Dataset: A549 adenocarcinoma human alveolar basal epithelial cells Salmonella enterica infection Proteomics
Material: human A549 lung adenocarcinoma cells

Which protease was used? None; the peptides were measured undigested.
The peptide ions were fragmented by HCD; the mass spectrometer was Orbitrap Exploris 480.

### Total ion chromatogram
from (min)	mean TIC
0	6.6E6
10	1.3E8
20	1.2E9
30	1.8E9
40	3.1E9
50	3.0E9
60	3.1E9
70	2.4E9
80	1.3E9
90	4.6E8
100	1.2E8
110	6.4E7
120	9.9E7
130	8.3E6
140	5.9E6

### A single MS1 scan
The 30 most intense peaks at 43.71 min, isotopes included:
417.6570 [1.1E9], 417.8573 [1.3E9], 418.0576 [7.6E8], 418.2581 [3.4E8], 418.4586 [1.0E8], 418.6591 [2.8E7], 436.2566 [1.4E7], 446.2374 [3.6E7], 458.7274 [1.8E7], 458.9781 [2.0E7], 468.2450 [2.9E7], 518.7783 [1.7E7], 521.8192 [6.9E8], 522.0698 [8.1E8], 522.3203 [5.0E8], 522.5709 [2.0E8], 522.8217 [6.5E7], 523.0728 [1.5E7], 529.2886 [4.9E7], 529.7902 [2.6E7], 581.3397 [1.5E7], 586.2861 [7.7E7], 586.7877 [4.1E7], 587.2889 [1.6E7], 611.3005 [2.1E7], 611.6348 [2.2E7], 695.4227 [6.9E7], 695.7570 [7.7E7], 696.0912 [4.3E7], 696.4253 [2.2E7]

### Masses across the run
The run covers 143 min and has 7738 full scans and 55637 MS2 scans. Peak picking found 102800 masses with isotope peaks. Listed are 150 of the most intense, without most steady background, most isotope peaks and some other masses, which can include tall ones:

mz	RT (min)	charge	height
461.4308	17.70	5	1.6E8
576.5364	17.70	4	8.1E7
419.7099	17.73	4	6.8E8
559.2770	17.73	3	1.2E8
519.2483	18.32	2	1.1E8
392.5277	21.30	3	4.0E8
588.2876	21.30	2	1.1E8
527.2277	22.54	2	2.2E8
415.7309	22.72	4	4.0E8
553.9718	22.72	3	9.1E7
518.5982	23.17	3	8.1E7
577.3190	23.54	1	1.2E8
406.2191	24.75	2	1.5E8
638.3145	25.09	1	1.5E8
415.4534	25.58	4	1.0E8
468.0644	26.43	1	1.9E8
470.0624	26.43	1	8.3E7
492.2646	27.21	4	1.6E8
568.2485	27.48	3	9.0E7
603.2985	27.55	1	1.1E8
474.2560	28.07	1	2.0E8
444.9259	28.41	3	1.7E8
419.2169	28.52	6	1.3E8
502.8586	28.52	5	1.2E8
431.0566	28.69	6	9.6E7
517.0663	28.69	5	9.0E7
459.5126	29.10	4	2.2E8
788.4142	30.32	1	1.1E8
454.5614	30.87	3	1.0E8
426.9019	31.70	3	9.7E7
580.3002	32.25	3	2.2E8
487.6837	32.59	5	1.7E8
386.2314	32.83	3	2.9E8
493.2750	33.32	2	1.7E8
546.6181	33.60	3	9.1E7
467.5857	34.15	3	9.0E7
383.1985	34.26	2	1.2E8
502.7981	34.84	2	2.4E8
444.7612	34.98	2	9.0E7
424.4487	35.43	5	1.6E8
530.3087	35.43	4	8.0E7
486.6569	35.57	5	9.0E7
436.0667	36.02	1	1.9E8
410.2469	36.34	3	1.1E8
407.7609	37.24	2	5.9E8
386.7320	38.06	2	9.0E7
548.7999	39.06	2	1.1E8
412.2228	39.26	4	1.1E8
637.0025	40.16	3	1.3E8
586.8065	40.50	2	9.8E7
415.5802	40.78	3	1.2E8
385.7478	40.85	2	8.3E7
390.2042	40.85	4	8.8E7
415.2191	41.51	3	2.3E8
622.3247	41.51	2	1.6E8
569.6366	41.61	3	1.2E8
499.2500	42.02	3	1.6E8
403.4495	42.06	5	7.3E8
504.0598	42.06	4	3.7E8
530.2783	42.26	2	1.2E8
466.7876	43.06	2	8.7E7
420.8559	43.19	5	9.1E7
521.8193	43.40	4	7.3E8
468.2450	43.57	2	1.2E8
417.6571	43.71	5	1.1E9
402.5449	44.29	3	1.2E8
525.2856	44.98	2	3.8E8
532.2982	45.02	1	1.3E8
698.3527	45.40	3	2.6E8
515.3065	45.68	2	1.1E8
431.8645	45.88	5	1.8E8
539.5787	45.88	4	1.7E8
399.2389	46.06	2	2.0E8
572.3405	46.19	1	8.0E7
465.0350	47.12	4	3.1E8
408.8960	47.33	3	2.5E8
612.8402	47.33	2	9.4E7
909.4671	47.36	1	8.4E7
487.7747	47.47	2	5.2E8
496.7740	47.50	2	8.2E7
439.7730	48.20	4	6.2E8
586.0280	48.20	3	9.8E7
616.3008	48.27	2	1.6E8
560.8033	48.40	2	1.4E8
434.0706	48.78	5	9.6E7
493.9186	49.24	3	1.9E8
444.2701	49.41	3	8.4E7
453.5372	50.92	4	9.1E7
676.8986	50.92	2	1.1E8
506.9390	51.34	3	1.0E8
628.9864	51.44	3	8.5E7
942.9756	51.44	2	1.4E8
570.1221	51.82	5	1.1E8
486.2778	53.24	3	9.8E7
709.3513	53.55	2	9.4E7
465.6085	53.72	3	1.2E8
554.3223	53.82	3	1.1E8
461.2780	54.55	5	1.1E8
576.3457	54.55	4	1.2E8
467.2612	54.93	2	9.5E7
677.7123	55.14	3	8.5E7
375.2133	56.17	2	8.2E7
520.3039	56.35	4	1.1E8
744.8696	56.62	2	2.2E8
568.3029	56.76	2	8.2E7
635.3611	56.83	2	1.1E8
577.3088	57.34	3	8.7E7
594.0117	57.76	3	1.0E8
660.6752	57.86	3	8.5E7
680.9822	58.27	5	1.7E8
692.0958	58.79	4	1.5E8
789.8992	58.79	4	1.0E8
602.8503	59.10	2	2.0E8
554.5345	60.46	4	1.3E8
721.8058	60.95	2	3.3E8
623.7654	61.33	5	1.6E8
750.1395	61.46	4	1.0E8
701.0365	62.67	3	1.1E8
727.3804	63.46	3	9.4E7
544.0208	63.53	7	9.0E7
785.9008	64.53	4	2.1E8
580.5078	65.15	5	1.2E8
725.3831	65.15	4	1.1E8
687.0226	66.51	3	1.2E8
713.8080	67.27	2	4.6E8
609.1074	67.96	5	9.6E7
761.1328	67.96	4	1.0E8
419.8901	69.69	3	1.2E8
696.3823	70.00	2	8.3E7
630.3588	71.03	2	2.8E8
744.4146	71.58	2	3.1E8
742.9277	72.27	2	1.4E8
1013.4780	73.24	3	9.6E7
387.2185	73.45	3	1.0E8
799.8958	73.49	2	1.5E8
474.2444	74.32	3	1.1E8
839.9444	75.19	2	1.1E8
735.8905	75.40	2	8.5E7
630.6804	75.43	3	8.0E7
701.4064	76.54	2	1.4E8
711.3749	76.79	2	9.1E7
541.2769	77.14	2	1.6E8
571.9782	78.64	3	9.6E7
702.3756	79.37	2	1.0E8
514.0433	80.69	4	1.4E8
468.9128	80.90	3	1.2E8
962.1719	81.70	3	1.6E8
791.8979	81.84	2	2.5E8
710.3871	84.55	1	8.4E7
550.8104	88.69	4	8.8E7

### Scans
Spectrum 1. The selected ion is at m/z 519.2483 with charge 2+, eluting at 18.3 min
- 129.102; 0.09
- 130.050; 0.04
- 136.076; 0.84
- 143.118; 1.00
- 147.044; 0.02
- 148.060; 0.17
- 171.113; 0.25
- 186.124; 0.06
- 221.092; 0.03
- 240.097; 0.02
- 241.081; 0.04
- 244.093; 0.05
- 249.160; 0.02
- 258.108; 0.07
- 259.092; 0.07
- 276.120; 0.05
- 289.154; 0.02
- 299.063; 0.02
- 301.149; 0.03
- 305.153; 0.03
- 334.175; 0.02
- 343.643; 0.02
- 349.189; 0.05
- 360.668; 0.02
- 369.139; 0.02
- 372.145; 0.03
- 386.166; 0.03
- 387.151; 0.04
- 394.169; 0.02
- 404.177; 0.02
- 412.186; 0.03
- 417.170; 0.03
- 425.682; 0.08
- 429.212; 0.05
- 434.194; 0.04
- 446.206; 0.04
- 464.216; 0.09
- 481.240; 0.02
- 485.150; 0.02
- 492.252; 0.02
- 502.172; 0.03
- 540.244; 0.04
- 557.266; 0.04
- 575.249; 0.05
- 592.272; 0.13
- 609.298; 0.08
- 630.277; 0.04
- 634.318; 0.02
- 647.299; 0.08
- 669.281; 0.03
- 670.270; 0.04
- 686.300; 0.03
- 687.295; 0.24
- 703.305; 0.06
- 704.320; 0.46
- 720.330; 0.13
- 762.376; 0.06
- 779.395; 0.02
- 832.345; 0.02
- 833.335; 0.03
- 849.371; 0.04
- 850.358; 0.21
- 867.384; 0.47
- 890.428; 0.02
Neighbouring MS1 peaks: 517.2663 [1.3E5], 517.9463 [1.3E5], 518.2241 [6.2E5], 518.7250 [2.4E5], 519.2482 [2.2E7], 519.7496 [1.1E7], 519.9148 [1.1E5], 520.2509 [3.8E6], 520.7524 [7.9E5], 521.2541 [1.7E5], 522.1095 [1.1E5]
What each peak is: y1 = 148.060; y2 = 276.120; y3 = 404.177; y5 = 647.299; y6 = 704.320; y7 = 867.384; y7++ = 434.194; b2 = 171.113; b3 = 334.175; b6 = 634.318; b7 = 762.376; b8 = 890.428; y1-H2O = 130.050; y2-H2O = 258.108; y2-NH3 = 259.092; y3-H2O = 386.166; y3-NH3 = 387.151; y5-NH3 = 630.277; y6-NH3 = 687.295; y7-H2O = 849.371; y7-NH3 = 850.358; y7-NH3++ = 425.682; a2 = 143.118; internal GK = 186.124; internal YG = 221.092; internal DQ = 244.093; internal GKD = 301.149; internal YGK = 349.189; internal GKDQ = 429.212; internal YGKD = 464.216; immonium Y = 136.076
ID: GLYGKDQQE
Match confidence: very high, 99%
Alternative assignments: none found

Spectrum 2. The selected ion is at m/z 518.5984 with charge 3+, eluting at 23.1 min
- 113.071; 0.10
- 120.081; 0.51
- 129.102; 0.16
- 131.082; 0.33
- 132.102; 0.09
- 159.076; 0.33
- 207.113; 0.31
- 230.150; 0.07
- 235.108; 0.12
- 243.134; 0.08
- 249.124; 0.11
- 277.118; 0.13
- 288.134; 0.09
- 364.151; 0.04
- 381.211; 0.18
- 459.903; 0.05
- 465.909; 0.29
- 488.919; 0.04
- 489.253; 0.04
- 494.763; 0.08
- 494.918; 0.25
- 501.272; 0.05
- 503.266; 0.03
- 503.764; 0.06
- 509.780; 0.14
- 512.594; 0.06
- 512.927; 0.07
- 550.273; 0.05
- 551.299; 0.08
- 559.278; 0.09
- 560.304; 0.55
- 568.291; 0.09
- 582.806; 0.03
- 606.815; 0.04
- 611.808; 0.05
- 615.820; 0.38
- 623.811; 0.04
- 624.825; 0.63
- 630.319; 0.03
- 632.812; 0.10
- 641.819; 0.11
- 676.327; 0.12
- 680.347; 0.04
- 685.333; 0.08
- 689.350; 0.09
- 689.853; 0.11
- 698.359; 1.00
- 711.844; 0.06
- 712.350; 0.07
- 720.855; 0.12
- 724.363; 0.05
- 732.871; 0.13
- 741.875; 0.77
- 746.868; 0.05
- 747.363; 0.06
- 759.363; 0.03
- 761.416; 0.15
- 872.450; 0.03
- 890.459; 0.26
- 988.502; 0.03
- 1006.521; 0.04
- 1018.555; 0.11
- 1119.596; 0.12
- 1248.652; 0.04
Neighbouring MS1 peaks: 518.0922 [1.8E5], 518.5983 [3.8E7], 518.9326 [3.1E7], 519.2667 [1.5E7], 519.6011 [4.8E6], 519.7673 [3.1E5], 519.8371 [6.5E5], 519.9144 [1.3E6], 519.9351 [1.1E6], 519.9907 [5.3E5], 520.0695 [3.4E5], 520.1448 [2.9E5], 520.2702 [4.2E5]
What each peak is: y1 = 132.102; y6 = 761.416; y6++ = 381.211; y7 = 890.459; y8 = 1018.555; y8++ = 509.780; y9 = 1119.596; y9++ = 560.304; y10 = 1248.652; y10++ = 624.825; y11++ = 698.359; y11+++ = 465.909; y12++ = 741.875; y12+++ = 494.918; b2 = 159.076; b10++ = 582.806; b12++ = 711.844; y2-H2O = 243.134; y7-H2O = 872.450; y9-H2O++ = 551.299; y10-H2O++ = 615.820; y11-H2O++ = 689.350; y12-H2O++ = 732.871; b3-H2O = 288.134; a2 = 131.082; precursor-H2O+++ = 512.594; precursor-NH3+++ = 512.927; internal SF-CO = 207.113; internal TK = 230.150; internal SF = 235.108; internal FE-CO = 249.124; internal FE = 277.118; internal SFE = 364.151; immonium F = 120.081; y11-H2O++ 13C = 689.853; b12++ 13C = 712.350
ID: ASFETKESRKEEL
Match confidence: very high, 99%
Alternative assignments: none found

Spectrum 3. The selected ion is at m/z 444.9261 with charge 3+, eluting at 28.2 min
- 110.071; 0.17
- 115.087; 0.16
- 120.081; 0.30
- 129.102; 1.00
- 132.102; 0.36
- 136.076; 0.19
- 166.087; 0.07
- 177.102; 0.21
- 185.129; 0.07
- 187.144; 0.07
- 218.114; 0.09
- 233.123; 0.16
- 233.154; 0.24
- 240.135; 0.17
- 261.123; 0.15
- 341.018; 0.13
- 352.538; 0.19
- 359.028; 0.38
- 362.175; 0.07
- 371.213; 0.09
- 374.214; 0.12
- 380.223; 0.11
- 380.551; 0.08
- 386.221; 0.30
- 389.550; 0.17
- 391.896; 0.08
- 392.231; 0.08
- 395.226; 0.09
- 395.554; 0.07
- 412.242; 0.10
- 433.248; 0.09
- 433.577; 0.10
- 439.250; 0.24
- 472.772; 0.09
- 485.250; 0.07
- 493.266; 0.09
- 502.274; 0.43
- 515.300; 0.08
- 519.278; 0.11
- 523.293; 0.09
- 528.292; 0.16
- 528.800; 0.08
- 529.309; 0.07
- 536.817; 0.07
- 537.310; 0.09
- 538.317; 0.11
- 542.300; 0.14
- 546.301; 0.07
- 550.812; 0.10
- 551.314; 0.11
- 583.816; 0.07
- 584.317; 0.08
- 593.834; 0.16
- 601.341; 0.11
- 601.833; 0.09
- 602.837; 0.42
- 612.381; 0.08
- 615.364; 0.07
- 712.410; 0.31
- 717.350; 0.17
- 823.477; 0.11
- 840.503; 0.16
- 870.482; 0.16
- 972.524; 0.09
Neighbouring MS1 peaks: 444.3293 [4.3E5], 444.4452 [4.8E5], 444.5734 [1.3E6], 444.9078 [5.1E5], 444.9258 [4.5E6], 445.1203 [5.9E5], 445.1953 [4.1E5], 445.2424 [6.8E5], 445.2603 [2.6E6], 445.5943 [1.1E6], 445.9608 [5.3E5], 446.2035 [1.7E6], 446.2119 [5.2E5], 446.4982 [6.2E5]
What each peak is: y1 = 132.102; y4 = 493.266; y9++ = 538.317; y10++ = 602.837; b6 = 712.410; b7 = 840.503; b9++ = 550.812; b10++ = 601.341; y9-H2O++ = 529.309; y10-H2O++ = 593.834; b2-H2O = 240.135; b7-NH3 = 823.477; b7-NH3++ = 412.242; b9-NH3++ = 542.300; precursor-NH3+++ = 439.250; immonium Y = 136.076; b9++ 13C = 551.314
ID: KEGRQIKPYTL
Match confidence: very high, 99%
Alternative assignments: none found

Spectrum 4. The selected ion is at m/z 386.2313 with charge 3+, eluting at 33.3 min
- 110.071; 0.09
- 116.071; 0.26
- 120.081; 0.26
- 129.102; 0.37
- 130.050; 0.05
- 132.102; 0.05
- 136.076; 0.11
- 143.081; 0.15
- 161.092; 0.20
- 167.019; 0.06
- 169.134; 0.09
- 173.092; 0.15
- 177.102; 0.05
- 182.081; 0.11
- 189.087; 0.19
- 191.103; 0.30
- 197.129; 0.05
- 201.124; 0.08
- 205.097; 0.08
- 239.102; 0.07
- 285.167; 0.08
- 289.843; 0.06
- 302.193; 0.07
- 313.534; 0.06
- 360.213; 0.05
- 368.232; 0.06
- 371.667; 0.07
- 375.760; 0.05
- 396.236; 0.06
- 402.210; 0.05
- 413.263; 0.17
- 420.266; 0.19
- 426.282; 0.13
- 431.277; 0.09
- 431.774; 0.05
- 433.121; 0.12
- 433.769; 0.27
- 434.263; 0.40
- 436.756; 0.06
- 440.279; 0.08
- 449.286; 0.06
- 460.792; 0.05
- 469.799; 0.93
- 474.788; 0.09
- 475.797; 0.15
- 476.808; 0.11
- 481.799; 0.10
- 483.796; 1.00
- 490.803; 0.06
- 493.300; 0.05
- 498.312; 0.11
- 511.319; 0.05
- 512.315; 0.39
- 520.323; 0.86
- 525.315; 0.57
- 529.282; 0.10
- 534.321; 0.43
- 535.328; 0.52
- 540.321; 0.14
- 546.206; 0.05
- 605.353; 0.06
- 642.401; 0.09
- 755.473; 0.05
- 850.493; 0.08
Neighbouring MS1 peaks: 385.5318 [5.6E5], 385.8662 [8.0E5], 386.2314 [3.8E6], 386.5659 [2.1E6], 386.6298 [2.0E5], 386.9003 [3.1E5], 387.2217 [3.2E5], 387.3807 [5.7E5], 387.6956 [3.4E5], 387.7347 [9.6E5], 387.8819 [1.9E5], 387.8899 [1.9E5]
What each peak is: y2 = 191.103; y7 = 755.473; y10++ = 535.328; b2 = 189.087; b4 = 402.210; b8++ = 434.263; b9++ = 483.796; b10++ = 534.321; y2-H2O = 173.092; y9-H2O++ = 475.797; b8-NH3 = 850.493; b9-H2O++ = 474.788; b10-H2O++ = 525.315; a2 = 161.092
ID: STGRLPRVVTA
Match confidence: very high, 99%
Alternative assignments: none found

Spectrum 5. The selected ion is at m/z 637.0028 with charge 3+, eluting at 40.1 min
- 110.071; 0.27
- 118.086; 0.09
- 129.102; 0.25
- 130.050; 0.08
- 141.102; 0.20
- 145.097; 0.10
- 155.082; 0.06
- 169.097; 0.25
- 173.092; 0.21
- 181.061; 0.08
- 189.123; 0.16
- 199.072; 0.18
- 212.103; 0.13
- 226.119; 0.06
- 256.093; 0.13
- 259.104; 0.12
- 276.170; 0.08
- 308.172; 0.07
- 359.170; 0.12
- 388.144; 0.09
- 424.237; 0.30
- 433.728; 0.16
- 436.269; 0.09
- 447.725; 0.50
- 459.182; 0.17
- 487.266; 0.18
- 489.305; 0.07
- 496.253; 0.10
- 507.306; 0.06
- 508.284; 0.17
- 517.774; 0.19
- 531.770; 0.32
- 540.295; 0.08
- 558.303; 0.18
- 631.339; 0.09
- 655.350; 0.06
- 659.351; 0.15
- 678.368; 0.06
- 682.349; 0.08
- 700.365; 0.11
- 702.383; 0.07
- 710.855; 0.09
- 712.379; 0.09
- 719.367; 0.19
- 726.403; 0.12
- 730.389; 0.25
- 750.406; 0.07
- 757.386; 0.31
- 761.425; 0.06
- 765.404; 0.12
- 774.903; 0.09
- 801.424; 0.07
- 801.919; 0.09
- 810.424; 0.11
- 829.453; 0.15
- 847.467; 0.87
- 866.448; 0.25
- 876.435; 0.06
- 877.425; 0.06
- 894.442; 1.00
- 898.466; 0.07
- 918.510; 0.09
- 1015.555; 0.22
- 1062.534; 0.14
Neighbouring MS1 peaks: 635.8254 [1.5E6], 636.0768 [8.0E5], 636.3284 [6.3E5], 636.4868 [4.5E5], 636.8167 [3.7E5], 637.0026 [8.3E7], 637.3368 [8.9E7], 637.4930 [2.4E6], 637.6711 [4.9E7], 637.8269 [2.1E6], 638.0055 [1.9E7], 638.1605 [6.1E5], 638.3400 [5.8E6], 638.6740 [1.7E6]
What each peak is: y1 = 118.086; y2 = 189.123; y5 = 489.305; y7 = 750.406; y8 = 847.467; y8++ = 424.237; y9 = 918.510; y10 = 1015.555; y10++ = 508.284; y15++ = 761.425; b1 = 130.050; b4 = 388.144; b5 = 459.182; b7 = 700.365; b8 = 757.386; b9 = 894.442; b9++ = 447.725; b10++ = 496.253; b11 = 1062.534; b11++ = 531.770; b14++ = 710.855; b15++ = 774.903; b16++ = 810.424; y8-H2O = 829.453; b2-H2O = 199.072; b3-H2O = 256.093; b7-H2O = 682.349; b9-H2O = 876.435; b9-NH3 = 877.425; b16-H2O++ = 801.424; b16-NH3++ = 801.919; a9 = 866.448; internal PA-CO = 141.102; internal AT-CO = 145.097; internal AT-H2O = 155.082; internal PA = 169.097; internal AT = 173.092; internal PN = 212.103; internal SGN = 259.104; internal FK = 276.170; internal IGH = 308.172; internal PNF = 359.170; internal KIGH = 436.269; internal PNFK = 487.266; internal PNFKA = 558.303; internal PNFKAT = 659.351; immonium H = 110.071
ID: (ac)-SSGNAKIGHPAPNFKATAV
Match confidence: very high, 99%
Alternative assignments: none found

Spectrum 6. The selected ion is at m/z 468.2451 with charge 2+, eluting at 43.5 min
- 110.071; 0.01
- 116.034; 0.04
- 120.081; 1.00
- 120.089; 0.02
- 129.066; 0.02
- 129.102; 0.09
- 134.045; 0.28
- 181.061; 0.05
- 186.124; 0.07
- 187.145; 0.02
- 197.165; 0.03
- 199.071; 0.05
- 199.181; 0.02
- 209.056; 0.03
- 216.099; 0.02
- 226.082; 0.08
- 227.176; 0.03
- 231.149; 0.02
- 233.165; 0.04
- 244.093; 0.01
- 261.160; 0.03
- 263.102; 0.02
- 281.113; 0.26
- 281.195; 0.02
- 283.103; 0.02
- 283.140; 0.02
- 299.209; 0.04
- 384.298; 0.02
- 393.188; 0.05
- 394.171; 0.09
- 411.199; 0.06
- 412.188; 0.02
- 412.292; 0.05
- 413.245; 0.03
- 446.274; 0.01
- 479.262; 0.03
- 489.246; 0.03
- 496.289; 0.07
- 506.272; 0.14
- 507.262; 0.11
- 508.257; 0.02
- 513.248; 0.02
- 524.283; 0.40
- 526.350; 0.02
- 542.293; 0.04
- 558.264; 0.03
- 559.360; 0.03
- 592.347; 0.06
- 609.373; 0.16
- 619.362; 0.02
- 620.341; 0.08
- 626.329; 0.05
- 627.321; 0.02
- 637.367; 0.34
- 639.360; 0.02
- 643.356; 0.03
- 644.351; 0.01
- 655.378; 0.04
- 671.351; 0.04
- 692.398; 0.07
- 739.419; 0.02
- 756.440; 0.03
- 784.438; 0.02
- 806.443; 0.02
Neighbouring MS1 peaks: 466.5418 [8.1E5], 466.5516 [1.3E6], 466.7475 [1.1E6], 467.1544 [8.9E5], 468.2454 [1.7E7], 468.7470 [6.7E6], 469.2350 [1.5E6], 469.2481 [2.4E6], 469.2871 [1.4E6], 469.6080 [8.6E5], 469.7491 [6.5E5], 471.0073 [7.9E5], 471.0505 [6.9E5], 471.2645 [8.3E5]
What each peak is: y1 = 134.045; y2 = 281.113; y6 = 692.398; y7 = 806.443; b2 = 244.093; b5 = 542.293; b6 = 655.378; y1-H2O = 116.034; y2-H2O = 263.102; b2-H2O = 226.082; b3-H2O = 283.103; b4-H2O = 411.199; b5-H2O = 524.283; b6-H2O = 637.367; b7-H2O = 784.438; a2 = 216.099; internal GK = 186.124; internal IL-CO = 199.181; internal IL = 227.176; internal LF-CO = 233.165; internal LF = 261.160; internal GKI = 299.209; internal GKIL = 412.292; immonium F = 120.081
ID: ENGKILFD
Match confidence: very high, 99%
Alternative assignments: none found

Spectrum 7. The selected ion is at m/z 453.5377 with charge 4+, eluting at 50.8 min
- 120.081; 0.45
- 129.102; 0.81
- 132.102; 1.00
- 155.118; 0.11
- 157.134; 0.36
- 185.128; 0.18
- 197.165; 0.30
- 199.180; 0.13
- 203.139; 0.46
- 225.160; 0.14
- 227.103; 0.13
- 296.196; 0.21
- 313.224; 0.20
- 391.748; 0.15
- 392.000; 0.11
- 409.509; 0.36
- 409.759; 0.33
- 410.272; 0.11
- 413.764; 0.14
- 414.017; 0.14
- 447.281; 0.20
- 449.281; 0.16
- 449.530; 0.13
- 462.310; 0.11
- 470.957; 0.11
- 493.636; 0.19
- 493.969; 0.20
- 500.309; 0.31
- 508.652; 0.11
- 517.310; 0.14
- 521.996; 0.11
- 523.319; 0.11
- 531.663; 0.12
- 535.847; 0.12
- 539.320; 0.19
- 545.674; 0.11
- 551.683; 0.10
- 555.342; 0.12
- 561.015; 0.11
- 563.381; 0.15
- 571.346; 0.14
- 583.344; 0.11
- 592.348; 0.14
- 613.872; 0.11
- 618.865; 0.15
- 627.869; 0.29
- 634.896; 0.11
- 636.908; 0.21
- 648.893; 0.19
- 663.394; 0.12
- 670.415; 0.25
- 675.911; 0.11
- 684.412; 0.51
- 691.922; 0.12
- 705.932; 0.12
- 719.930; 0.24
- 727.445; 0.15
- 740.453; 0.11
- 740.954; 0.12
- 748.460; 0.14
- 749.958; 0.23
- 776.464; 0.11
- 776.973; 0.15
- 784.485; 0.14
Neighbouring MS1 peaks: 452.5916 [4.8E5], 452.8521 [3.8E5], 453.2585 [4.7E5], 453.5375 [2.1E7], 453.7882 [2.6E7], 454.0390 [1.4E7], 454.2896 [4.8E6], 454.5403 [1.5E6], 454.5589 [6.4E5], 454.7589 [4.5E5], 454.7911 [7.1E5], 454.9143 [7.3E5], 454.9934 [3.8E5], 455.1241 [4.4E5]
What each peak is: y1 = 132.102; y2 = 203.139; y10++ = 563.381; y11++ = 636.908; y13++ = 749.958; y13+++ = 500.309; b3 = 313.224; b4 = 410.272; b5 = 539.320; b11++ = 627.869; b12++ = 691.922; b13++ = 748.460; y2-H2O = 185.128; y13-H2O++ = 740.954; y14-H2O++ = 776.464; y14-NH3++ = 776.973; b2-NH3 = 225.160; b3-NH3 = 296.196; b11-H2O++ = 618.865; precursor-NH3++++ = 449.281; immonium F = 120.081; precursor-NH3++++ 13C = 449.530
ID: KLAPEFAKRNVKLIAL
Match confidence: very high, 99%
Alternative assignments: none found

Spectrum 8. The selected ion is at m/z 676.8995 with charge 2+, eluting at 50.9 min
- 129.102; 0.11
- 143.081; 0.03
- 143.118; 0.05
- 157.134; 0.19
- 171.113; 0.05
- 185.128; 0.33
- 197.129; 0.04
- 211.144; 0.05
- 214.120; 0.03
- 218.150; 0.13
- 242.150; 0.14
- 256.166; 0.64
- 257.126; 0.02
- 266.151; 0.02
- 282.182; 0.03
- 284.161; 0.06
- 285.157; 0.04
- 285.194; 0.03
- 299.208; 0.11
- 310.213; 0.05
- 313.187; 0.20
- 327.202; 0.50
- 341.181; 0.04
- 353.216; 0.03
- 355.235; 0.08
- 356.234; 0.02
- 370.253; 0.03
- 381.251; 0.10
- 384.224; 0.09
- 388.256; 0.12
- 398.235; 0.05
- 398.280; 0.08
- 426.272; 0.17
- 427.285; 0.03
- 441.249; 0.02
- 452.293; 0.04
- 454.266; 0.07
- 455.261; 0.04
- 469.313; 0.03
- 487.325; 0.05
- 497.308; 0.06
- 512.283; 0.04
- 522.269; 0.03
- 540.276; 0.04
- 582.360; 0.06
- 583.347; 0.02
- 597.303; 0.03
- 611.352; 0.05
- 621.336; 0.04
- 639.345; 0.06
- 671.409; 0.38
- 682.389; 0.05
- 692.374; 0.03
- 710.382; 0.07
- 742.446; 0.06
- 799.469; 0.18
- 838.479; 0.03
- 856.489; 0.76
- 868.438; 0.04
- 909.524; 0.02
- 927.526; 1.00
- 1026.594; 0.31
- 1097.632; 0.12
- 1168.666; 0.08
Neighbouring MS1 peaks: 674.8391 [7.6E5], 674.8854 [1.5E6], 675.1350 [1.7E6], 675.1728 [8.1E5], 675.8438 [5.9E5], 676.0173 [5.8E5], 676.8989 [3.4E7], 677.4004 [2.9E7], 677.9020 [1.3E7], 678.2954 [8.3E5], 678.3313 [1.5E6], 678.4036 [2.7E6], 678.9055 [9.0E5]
What each peak is: y2 = 218.150; y4 = 388.256; y5 = 487.325; y7 = 671.409; y8 = 742.446; y9 = 799.469; y10 = 856.489; y11 = 927.526; y12 = 1026.594; y13 = 1097.632; y14 = 1168.666; b2 = 185.128; b3 = 256.166; b4 = 327.202; b5 = 426.272; b6 = 497.308; b8 = 611.352; b9 = 682.389; y10-H2O = 838.479; y11-H2O = 909.524; y11-H2O++ = 455.261; a2 = 157.134; a4 = 299.208; a6 = 469.313; internal AA = 143.081; internal AV-CO = 143.118; internal AV = 171.113; internal AAV = 242.150; internal AGGA = 257.126; internal PSV-H2O = 266.151; internal PSV = 284.161; internal VAGG = 285.157; internal AAVA = 313.187; internal PSVG = 341.181; internal LAAV = 355.235; internal PSVGI = 454.266; internal PSVGIK = 582.360
ID: ALAAVAGGAPSVGIKA
Match confidence: very high, 99%
Alternative assignments: none found

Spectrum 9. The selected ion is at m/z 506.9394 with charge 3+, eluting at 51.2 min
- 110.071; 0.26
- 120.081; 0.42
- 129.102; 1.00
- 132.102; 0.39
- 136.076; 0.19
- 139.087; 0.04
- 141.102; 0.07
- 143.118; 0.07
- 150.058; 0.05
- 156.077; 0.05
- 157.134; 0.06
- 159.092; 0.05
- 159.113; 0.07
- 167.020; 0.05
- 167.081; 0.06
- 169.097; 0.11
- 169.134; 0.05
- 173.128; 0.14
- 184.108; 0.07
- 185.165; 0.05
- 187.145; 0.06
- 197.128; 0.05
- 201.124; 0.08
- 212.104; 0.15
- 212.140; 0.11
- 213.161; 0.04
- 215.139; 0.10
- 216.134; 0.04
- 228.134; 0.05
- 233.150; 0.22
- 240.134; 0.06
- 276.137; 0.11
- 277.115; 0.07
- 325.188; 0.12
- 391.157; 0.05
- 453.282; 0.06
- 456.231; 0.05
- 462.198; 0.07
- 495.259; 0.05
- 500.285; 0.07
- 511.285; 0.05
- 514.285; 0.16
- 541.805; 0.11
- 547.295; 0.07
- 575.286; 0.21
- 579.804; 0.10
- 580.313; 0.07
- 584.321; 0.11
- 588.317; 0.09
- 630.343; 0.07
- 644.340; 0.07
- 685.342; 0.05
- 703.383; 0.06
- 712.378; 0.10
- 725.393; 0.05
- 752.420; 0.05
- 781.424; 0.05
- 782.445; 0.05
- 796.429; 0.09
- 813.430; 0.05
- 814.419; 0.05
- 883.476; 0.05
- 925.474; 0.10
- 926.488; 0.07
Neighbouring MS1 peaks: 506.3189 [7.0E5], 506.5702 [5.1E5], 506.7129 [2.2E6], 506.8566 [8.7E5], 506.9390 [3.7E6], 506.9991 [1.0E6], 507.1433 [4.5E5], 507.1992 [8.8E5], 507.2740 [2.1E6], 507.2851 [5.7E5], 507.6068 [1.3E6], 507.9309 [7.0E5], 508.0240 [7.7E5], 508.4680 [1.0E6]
What each peak is: y1 = 132.102; y2 = 233.150; b2 = 276.137; b4 = 462.198; b5 = 575.286; b6 = 703.383; b9++ = 514.285; b10++ = 579.804; y2-H2O = 215.139; b2-CH4SO = 212.140; b5-CH4SO = 511.285; a5 = 547.295; internal PNL = 325.188; internal IKPN = 453.282; internal PNLM = 456.231
ID: M(ox)KDAIKPNLMQTL
Match confidence: very high, 99%
Alternative assignments: none found

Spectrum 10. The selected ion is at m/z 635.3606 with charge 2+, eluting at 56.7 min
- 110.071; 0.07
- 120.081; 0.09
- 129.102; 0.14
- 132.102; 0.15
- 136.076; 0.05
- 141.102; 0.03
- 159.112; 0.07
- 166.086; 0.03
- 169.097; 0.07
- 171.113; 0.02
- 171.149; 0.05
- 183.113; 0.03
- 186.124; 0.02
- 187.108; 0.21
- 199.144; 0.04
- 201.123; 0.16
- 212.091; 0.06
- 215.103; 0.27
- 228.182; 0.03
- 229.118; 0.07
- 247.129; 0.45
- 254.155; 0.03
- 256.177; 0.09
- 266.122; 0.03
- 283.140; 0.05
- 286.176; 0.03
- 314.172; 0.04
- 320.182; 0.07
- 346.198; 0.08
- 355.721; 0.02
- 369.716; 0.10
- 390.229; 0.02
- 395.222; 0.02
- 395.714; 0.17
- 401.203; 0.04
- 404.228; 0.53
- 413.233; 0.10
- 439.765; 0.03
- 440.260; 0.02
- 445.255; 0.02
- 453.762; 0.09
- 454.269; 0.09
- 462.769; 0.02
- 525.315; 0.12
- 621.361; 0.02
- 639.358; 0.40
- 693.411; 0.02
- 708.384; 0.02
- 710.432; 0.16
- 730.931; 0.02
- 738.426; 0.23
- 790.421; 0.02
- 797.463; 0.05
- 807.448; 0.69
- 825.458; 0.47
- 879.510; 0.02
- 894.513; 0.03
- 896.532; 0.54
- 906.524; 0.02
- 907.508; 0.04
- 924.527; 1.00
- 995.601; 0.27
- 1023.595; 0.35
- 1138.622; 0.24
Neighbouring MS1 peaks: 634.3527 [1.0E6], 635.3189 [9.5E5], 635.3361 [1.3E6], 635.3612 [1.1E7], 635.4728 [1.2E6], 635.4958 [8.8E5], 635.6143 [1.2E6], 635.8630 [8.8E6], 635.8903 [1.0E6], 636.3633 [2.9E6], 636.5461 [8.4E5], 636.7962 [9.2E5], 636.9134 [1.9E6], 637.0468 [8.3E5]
What each peak is: y1 = 132.102; y2 = 247.129; y3 = 346.198; b2 = 256.177; b5 = 525.315; b6 = 639.358; b6++ = 320.182; b7 = 738.426; b7++ = 369.716; b8 = 825.458; b8++ = 413.233; b9 = 924.527; b9++ = 462.769; b10 = 1023.595; b11 = 1138.622; y2-H2O = 229.118; b8-H2O = 807.448; b8-H2O++ = 404.228; b9-H2O = 906.524; b9-NH3 = 907.508; b9-H2O++ = 453.762; a2 = 228.182; a7 = 710.432; a8 = 797.463; a9 = 896.532; a10 = 995.601; internal VS-CO = 159.112; internal VS-H2O = 169.097; internal VV-CO = 171.149; internal VS = 187.108; internal VV = 199.144; internal VD = 215.103; internal VSV = 286.176; internal VVD = 314.172; internal SVVD = 401.203
ID: RVPTANVSVVDL
Match confidence: very high, 99%
Alternative assignments: none found

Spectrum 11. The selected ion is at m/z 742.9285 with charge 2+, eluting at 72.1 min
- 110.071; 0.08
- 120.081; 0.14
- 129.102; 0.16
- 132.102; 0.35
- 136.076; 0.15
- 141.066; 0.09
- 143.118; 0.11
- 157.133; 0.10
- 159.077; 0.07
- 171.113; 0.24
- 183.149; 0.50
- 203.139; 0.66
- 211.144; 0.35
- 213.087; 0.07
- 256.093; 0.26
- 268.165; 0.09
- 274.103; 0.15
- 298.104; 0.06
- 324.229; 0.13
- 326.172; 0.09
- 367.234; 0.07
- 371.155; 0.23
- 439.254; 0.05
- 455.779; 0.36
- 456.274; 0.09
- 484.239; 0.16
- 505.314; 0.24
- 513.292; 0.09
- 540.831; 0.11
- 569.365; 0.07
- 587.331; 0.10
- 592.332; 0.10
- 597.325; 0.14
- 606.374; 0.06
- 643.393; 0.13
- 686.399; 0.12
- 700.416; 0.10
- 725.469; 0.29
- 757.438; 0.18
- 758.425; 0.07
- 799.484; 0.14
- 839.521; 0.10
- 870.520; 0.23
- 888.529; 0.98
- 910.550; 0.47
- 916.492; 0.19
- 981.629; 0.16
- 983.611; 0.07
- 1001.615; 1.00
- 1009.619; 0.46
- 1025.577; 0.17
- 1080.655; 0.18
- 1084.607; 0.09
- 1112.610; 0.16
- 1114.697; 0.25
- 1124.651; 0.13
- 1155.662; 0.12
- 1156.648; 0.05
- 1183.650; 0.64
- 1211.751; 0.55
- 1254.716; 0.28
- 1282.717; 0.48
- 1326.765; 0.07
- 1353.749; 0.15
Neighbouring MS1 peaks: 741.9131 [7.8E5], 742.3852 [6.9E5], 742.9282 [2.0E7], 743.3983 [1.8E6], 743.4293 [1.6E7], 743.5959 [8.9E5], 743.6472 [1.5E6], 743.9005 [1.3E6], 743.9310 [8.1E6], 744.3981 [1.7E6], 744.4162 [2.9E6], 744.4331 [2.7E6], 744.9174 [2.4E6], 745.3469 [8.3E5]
What each peak is: y1 = 132.102; y2 = 203.139; y6 = 569.365; y7 = 725.469; y8 = 888.529; y9 = 1001.615; y10 = 1114.697; y11 = 1211.751; y11++ = 606.374; y12 = 1326.765; b2 = 159.077; b3 = 274.103; b4 = 371.155; b5 = 484.239; b6 = 597.325; b8 = 916.492; b10 = 1112.610; b11 = 1183.650; b11++ = 592.332; b12 = 1282.717; b13 = 1353.749; b2-H2O = 141.066; b3-H2O = 256.093; a12 = 1254.716; internal VA-CO = 143.118; internal VA = 171.113; internal PI-CO = 183.149; internal PI = 211.144; internal DP = 213.087; internal PVA = 268.165; internal PIL = 324.229; internal DPI = 326.172; internal PVAV = 367.234; internal DPIL = 439.254; internal PILYR = 643.393; immonium Y = 136.076
ID: ASDPILYRPVAVAL
Match confidence: very high, 99%
Alternative assignments: none found

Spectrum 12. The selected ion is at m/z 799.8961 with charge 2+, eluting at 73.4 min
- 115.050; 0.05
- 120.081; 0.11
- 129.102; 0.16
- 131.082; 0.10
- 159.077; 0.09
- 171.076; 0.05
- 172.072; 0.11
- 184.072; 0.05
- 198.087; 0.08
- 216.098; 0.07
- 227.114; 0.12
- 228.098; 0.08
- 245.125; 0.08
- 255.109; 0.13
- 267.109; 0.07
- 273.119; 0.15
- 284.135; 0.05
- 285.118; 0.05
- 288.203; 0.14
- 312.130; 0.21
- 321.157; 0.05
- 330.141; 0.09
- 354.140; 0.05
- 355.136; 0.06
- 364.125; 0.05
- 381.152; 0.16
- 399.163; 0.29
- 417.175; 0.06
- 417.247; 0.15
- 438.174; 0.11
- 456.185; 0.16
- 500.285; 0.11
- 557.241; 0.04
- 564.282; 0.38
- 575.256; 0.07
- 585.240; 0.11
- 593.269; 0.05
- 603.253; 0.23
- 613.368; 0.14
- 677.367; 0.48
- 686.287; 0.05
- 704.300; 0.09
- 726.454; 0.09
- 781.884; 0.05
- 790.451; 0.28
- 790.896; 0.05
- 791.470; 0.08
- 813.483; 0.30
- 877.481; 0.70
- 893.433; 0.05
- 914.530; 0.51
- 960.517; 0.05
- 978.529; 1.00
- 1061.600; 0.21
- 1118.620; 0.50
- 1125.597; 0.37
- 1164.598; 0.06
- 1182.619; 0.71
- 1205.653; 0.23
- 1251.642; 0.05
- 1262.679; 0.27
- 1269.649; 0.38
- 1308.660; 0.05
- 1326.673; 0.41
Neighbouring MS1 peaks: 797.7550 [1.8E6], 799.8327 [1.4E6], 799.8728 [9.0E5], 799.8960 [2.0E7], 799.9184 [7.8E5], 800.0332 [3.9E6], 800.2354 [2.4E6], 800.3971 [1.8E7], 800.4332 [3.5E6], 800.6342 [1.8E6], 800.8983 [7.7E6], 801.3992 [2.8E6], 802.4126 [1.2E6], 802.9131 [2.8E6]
What each peak is: y2 = 288.203; y3 = 417.247; y4 = 564.282; y5 = 677.367; y6 = 790.451; y7 = 877.481; y8 = 978.529; y9 = 1125.597; y10 = 1182.619; y11 = 1269.649; y12 = 1326.673; b2 = 115.050; b3 = 172.072; b4 = 273.119; b5 = 330.141; b6 = 417.175; y4-CH4SO = 500.285; y5-CH4SO = 613.368; y6-CH4SO = 726.454; y7-CH4SO = 813.483; y8-CH4SO = 914.530; y8-H2O = 960.517; y9-CH4SO = 1061.600; y10-CH4SO = 1118.620; y10-H2O = 1164.598; y11-CH4SO = 1205.653; y11-H2O = 1251.642; y12-CH4SO = 1262.679; y12-H2O = 1308.660; b4-H2O = 255.109; b5-H2O = 312.130; b6-H2O = 399.163; b7-H2O = 456.185; b8-H2O = 603.253; b9-H2O = 704.300; a4 = 245.125; precursor-H2O++ = 790.896; internal GT-CO = 131.082; internal GT = 159.077; internal GGT-H2O = 198.087; internal GGT = 216.098; immonium F = 120.081
ID: GGGTGSGFTSLLM(ox)ERL
Match confidence: very high, 99%
Alternative assignments: none found

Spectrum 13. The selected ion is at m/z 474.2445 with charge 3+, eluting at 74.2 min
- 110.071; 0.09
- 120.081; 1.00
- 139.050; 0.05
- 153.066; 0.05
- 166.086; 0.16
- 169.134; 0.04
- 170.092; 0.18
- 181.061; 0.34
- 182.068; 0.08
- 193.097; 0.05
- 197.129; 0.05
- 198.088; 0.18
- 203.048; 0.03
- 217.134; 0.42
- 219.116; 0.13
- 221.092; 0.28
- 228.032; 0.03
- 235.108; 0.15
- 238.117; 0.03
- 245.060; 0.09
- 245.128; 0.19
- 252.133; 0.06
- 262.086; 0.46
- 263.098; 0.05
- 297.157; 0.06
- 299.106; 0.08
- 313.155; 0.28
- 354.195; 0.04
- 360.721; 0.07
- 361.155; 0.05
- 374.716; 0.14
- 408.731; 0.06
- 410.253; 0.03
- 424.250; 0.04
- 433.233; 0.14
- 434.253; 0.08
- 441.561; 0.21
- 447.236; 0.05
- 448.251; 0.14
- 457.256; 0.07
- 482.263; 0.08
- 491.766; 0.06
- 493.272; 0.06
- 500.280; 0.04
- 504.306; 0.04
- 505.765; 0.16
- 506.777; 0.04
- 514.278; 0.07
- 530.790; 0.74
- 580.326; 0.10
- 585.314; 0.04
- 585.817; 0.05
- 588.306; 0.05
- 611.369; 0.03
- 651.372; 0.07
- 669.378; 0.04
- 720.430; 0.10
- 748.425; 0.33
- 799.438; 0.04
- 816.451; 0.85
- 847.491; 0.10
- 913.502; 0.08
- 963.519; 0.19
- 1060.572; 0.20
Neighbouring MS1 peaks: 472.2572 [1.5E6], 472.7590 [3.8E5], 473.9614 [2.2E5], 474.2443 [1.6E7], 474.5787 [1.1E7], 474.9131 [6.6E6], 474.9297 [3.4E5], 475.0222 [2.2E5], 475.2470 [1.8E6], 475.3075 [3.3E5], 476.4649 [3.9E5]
What each peak is: y1 = 166.086; y2 = 313.155; y6 = 816.451; y6++ = 408.731; y7 = 963.519; y7++ = 482.263; y8 = 1060.572; y8++ = 530.790; y8+++ = 354.195; y9++ = 580.326; b2 = 262.086; b3 = 361.155; b2-CH4SO = 198.088; b2-NH3 = 245.060; b3-CH4SO = 297.157; internal VP-CO = 169.134; internal VP = 197.129; internal PF-CO = 217.134; internal PF = 245.128; internal PRLH = 504.306; internal PFPRL = 611.369; internal PRLHF = 651.372; internal PFPRLH = 748.425; immonium H = 110.071; immonium F = 120.081
ID: NM(ox)VPFPRLHFF
Match confidence: very high, 99%
Alternative assignments: none found

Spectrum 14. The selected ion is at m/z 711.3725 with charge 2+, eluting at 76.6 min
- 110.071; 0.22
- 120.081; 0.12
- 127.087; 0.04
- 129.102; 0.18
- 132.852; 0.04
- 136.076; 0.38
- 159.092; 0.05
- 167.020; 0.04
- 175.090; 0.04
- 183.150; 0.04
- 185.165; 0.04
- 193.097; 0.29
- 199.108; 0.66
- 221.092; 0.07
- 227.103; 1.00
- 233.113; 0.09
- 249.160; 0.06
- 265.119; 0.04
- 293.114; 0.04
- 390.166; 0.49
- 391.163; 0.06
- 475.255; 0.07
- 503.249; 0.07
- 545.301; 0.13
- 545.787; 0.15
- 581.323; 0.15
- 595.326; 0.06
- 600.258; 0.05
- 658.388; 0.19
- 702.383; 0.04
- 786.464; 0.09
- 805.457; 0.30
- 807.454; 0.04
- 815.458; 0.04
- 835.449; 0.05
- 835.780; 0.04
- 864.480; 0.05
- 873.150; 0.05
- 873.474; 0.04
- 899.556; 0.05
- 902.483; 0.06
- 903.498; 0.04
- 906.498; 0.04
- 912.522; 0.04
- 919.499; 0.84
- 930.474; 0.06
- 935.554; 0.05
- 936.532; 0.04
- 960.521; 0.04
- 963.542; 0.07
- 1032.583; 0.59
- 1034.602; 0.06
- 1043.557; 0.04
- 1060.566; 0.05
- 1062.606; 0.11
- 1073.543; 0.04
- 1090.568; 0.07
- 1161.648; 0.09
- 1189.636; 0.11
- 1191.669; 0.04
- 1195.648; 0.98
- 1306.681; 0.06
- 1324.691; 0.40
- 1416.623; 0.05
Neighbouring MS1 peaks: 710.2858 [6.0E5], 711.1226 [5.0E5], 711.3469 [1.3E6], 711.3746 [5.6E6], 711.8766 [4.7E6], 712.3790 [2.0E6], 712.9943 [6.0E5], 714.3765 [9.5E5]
What each peak is: y2 = 233.113; y5 = 545.301; y6 = 658.388; y7 = 805.457; y8 = 919.499; y9 = 1032.583; y10 = 1195.648; y11 = 1324.691; b2 = 227.103; b3 = 390.166; b4 = 503.249; b9 = 1090.568; b9++ = 545.787; b10 = 1189.636; b10++ = 595.326; y11-H2O = 1306.681; b9-NH3 = 1073.543; a2 = 199.108; a4 = 475.255; a10 = 1161.648; internal EY-CO = 265.119; internal EY = 293.114; immonium F = 120.081; immonium Y = 136.076
ID: PEYLNFIRGVVD
Match confidence: very high, 99%
Alternative assignments: none found

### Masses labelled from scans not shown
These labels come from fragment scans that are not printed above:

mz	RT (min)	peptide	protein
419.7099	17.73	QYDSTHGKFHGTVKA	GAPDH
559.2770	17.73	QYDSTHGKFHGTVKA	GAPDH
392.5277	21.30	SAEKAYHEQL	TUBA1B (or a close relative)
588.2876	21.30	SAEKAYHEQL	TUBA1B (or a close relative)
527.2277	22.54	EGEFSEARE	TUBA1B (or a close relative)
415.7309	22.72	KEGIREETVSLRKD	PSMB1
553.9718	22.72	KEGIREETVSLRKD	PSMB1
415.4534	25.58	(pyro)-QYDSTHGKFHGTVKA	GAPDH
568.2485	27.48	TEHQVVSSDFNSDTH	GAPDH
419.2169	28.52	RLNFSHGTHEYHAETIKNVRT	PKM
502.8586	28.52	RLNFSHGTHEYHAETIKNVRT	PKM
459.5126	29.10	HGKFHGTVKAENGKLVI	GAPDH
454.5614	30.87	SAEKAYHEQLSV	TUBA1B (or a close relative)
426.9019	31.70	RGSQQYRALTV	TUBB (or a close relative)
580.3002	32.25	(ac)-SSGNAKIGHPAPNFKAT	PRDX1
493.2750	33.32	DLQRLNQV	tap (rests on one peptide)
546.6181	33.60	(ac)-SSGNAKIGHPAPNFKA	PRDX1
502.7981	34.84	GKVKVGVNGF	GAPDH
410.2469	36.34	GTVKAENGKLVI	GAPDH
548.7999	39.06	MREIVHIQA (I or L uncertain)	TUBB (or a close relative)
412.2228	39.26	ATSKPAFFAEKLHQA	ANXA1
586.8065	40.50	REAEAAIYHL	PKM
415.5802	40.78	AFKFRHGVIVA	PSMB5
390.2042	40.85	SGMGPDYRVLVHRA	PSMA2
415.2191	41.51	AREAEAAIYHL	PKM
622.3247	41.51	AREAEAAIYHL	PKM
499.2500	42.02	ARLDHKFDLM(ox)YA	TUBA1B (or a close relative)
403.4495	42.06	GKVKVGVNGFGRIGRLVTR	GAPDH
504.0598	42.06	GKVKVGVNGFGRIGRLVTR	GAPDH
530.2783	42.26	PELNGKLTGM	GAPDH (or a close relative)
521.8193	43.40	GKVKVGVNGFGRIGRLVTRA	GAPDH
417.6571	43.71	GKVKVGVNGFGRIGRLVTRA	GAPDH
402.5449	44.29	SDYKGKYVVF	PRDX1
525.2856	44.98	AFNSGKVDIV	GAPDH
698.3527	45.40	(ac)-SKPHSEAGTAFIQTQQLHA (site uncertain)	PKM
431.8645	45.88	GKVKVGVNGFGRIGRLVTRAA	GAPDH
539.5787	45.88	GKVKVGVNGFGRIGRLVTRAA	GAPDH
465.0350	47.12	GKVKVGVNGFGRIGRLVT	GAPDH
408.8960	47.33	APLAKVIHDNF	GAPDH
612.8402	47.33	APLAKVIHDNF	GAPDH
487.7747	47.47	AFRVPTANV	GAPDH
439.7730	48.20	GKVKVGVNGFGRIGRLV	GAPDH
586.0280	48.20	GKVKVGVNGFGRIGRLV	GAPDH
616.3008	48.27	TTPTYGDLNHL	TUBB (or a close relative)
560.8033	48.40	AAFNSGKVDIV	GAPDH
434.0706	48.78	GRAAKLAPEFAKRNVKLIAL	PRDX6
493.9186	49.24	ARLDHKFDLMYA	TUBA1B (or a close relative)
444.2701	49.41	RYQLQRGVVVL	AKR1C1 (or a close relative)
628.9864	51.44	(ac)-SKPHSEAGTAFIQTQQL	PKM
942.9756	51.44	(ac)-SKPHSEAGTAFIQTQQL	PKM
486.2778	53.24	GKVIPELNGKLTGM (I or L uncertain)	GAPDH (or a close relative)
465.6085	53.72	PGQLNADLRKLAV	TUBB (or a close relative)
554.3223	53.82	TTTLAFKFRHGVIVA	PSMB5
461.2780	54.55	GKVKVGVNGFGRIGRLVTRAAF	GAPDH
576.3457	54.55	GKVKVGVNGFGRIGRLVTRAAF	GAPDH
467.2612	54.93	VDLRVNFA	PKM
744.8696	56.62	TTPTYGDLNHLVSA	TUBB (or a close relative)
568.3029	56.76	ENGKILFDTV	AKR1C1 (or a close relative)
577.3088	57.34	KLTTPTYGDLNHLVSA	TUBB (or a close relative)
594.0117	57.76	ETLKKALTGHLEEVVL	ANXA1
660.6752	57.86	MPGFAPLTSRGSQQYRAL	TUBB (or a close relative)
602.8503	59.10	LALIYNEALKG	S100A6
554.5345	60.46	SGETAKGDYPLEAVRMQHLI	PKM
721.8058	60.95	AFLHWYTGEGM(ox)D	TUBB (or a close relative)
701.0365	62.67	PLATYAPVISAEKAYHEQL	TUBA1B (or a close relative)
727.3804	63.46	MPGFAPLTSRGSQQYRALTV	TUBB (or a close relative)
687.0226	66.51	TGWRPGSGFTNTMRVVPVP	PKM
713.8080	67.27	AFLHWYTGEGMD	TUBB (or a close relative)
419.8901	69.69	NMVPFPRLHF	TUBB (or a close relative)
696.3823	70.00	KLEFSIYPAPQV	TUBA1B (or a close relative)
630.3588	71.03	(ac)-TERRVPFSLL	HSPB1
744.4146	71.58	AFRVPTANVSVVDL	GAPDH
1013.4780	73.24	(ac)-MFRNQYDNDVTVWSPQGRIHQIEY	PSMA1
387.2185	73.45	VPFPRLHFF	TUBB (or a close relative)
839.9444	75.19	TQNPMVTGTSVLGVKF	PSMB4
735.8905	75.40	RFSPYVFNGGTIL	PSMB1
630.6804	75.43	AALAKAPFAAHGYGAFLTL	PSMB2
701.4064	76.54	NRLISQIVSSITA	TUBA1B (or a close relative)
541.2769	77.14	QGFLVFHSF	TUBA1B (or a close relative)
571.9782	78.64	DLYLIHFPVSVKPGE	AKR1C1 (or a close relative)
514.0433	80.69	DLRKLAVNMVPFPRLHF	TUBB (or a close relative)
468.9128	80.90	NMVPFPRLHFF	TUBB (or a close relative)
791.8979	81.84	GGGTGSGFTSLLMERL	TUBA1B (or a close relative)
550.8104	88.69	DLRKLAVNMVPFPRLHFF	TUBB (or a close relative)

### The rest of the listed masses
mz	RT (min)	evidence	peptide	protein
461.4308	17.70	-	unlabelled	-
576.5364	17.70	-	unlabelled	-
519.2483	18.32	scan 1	GLYGKDQQE	GSTP1
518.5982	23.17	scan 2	ASFETKESRKEEL	DSTN
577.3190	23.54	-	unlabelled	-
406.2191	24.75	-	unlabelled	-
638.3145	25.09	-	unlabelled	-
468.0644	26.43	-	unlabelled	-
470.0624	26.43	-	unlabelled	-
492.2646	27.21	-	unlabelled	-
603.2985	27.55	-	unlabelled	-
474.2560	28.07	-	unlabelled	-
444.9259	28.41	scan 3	KEGRQIKPYTL	PSMB3
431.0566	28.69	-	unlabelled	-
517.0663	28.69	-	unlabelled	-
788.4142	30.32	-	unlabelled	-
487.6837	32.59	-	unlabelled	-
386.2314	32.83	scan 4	STGRLPRVVTA	PSMB7
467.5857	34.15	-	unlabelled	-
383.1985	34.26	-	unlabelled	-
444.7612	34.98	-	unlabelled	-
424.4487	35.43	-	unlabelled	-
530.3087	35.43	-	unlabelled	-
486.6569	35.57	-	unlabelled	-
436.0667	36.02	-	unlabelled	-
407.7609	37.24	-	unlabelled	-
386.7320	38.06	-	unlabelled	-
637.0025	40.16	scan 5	(ac)-SSGNAKIGHPAPNFKATAV	PRDX1
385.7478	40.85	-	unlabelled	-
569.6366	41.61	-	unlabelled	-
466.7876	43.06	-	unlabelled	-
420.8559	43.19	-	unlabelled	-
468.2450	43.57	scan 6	ENGKILFD	AKR1C1 (or a close relative)
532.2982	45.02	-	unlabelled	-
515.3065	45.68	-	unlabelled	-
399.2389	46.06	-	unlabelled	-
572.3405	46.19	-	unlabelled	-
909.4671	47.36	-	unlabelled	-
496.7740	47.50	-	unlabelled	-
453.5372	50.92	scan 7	KLAPEFAKRNVKLIAL	PRDX6
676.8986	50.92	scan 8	ALAAVAGGAPSVGIKA	PSMA2
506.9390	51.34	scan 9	M(ox)KDAIKPNLMQTL	MTHFD1 (or a close relative)
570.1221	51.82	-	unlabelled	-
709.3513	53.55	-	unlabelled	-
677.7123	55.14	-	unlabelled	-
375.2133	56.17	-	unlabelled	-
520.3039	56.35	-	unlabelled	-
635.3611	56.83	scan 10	RVPTANVSVVDL	GAPDH
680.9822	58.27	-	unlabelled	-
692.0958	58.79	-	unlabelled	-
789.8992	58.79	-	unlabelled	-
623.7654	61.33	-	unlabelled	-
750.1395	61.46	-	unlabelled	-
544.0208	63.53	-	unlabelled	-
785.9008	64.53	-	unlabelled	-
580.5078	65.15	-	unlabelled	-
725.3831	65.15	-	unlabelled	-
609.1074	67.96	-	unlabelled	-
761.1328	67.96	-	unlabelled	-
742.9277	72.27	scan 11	ASDPILYRPVAVAL	PKM
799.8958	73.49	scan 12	GGGTGSGFTSLLM(ox)ERL	TUBA1B (or a close relative)
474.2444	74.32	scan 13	NM(ox)VPFPRLHFF	TUBB (or a close relative)
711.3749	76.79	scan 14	PEYLNFIRGVVD	HSP90AB1 (or a close relative)
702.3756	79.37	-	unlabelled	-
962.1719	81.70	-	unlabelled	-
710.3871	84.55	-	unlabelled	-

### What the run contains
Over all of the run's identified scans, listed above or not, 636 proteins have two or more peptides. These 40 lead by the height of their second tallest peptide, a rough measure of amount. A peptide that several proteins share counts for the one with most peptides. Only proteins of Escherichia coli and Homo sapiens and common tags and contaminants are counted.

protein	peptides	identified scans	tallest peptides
Glyceraldehyde-3-phosphate dehydrogenase (GAPDH, P04406)	601	1264	1.1E9 7.3E8 6.8E8
Tubulin alpha-1B chain (TUBA1B, P68363)	305	475	4.0E8 2.5E8 2.2E8
Pyruvate kinase PKM (PKM, P14618)	348	555	2.6E8 2.3E8 1.4E8
Tubulin beta chain (TUBB, P07437)	289	532	4.6E8 2.2E8 1.6E8
Peroxiredoxin-1 (PRDX1, Q06830)	51	90	2.2E8 1.3E8 1.2E8
Aldo-keto reductase family 1 member C1 (AKR1C1, Q04828)	155	223	1.4E8 1.2E8 9.6E7
Proteasome subunit beta type-5 (PSMB5, P28074)	63	98	1.2E8 1.1E8 4.9E7
Annexin A1 (ANXA1, P04083)	87	132	1.1E8 1.0E8 5.9E7
Proteasome subunit alpha type-1 (PSMA1, P25786)	97	151	1.7E8 9.6E7 3.1E7
Peroxiredoxin-6 (PRDX6, P30041)	56	90	9.6E7 9.1E7 3.2E7
Proteasome subunit alpha type-2 (PSMA2, P25787)	89	126	1.1E8 8.8E7 7.0E7
Proteasome subunit beta type-1 (PSMB1, P20618)	65	100	4.0E8 8.5E7 5.1E7
Proteasome subunit beta type-2 (PSMB2, P49721)	81	121	8.0E7 7.1E7 5.8E7
Glutathione S-transferase P (GSTP1, P09211)	91	108	1.1E8 6.9E7 5.9E7
Cofilin-1 (CFL1, P23528)	54	92	7.5E7 6.3E7 2.2E7
Eukaryotic translation initiation factor 5A-1 (EIF5A, P63241)	43	213	1.6E8 5.9E7 5.1E7
Proteasome subunit alpha type-6 (PSMA6, P60900)	50	70	5.9E7 5.9E7 3.4E7
Proteasome subunit beta type-7 (PSMB7, Q99436)	43	73	2.9E8 5.6E7 3.8E7
Thioredoxin (TXN, P10599)	46	70	8.0E7 5.6E7 4.1E7
Heat shock protein HSP 90-beta (HSP90AB1, P08238)	111	160	9.1E7 5.3E7 4.8E7
Proteasome subunit beta type-3 (PSMB3, P49720)	88	156	1.7E8 5.3E7 5.3E7
Protein S100-A6 (S100A6, P06703)	36	57	2.0E8 4.8E7 4.4E7
Heat shock protein beta-1 (HSPB1, P04792)	52	72	2.8E8 4.7E7 4.7E7
Actin, cytoplasmic 1 (ACTB, P60709)	77	130	7.2E7 4.5E7 4.5E7
Elongation factor 2 (EEF2, P13639)	143	199	5.4E7 4.0E7 2.5E7
Cysteine-rich protein 1 (CRIP1, P50238)	12	30	6.0E7 4.0E7 3.1E7
Eukaryotic initiation factor 4A-I (EIF4A1, P60842)	61	93	6.6E7 3.8E7 3.6E7
26S proteasome regulatory subunit 6A (PSMC3, P17980)	52	65	4.1E7 3.8E7 2.9E7
Proteasome subunit alpha type-3 (PSMA3, P25788)	47	76	5.3E7 3.7E7 3.1E7
Destrin (DSTN, P60981)	33	47	8.1E7 3.7E7 3.1E7
6-phosphogluconate dehydrogenase, decarboxylating (PGD, P52209)	58	76	4.5E7 3.5E7 3.3E7
Bifunctional purine biosynthesis protein ATIC (ATIC, P31939)	41	52	3.9E7 3.5E7 1.2E7
26S proteasome non-ATPase regulatory subunit 7 (PSMD7, P51665)	30	40	4.2E7 3.4E7 2.7E7
26S proteasome non-ATPase regulatory subunit 13 (PSMD13, Q9UNM6)	63	83	5.3E7 3.3E7 1.6E7
Annexin A2 (ANXA2, P07355)	41	55	3.1E7 3.1E7 2.3E7
Proteasome subunit beta type-4 (PSMB4, P28070)	82	115	1.1E8 3.0E7 2.2E7
Glucose-6-phosphate 1-dehydrogenase (G6PD, P11413)	57	101	6.0E7 3.0E7 2.1E7
26S proteasome non-ATPase regulatory subunit 14 (PSMD14, O00487)	48	79	3.2E7 2.9E7 2.0E7
Small ribosomal subunit protein RACK1 (RACK1, P63244)	31	40	5.5E7 2.9E7 2.7E7
26S proteasome regulatory subunit 7 (PSMC2, P35998)	63	93	4.7E7 2.8E7 2.5E7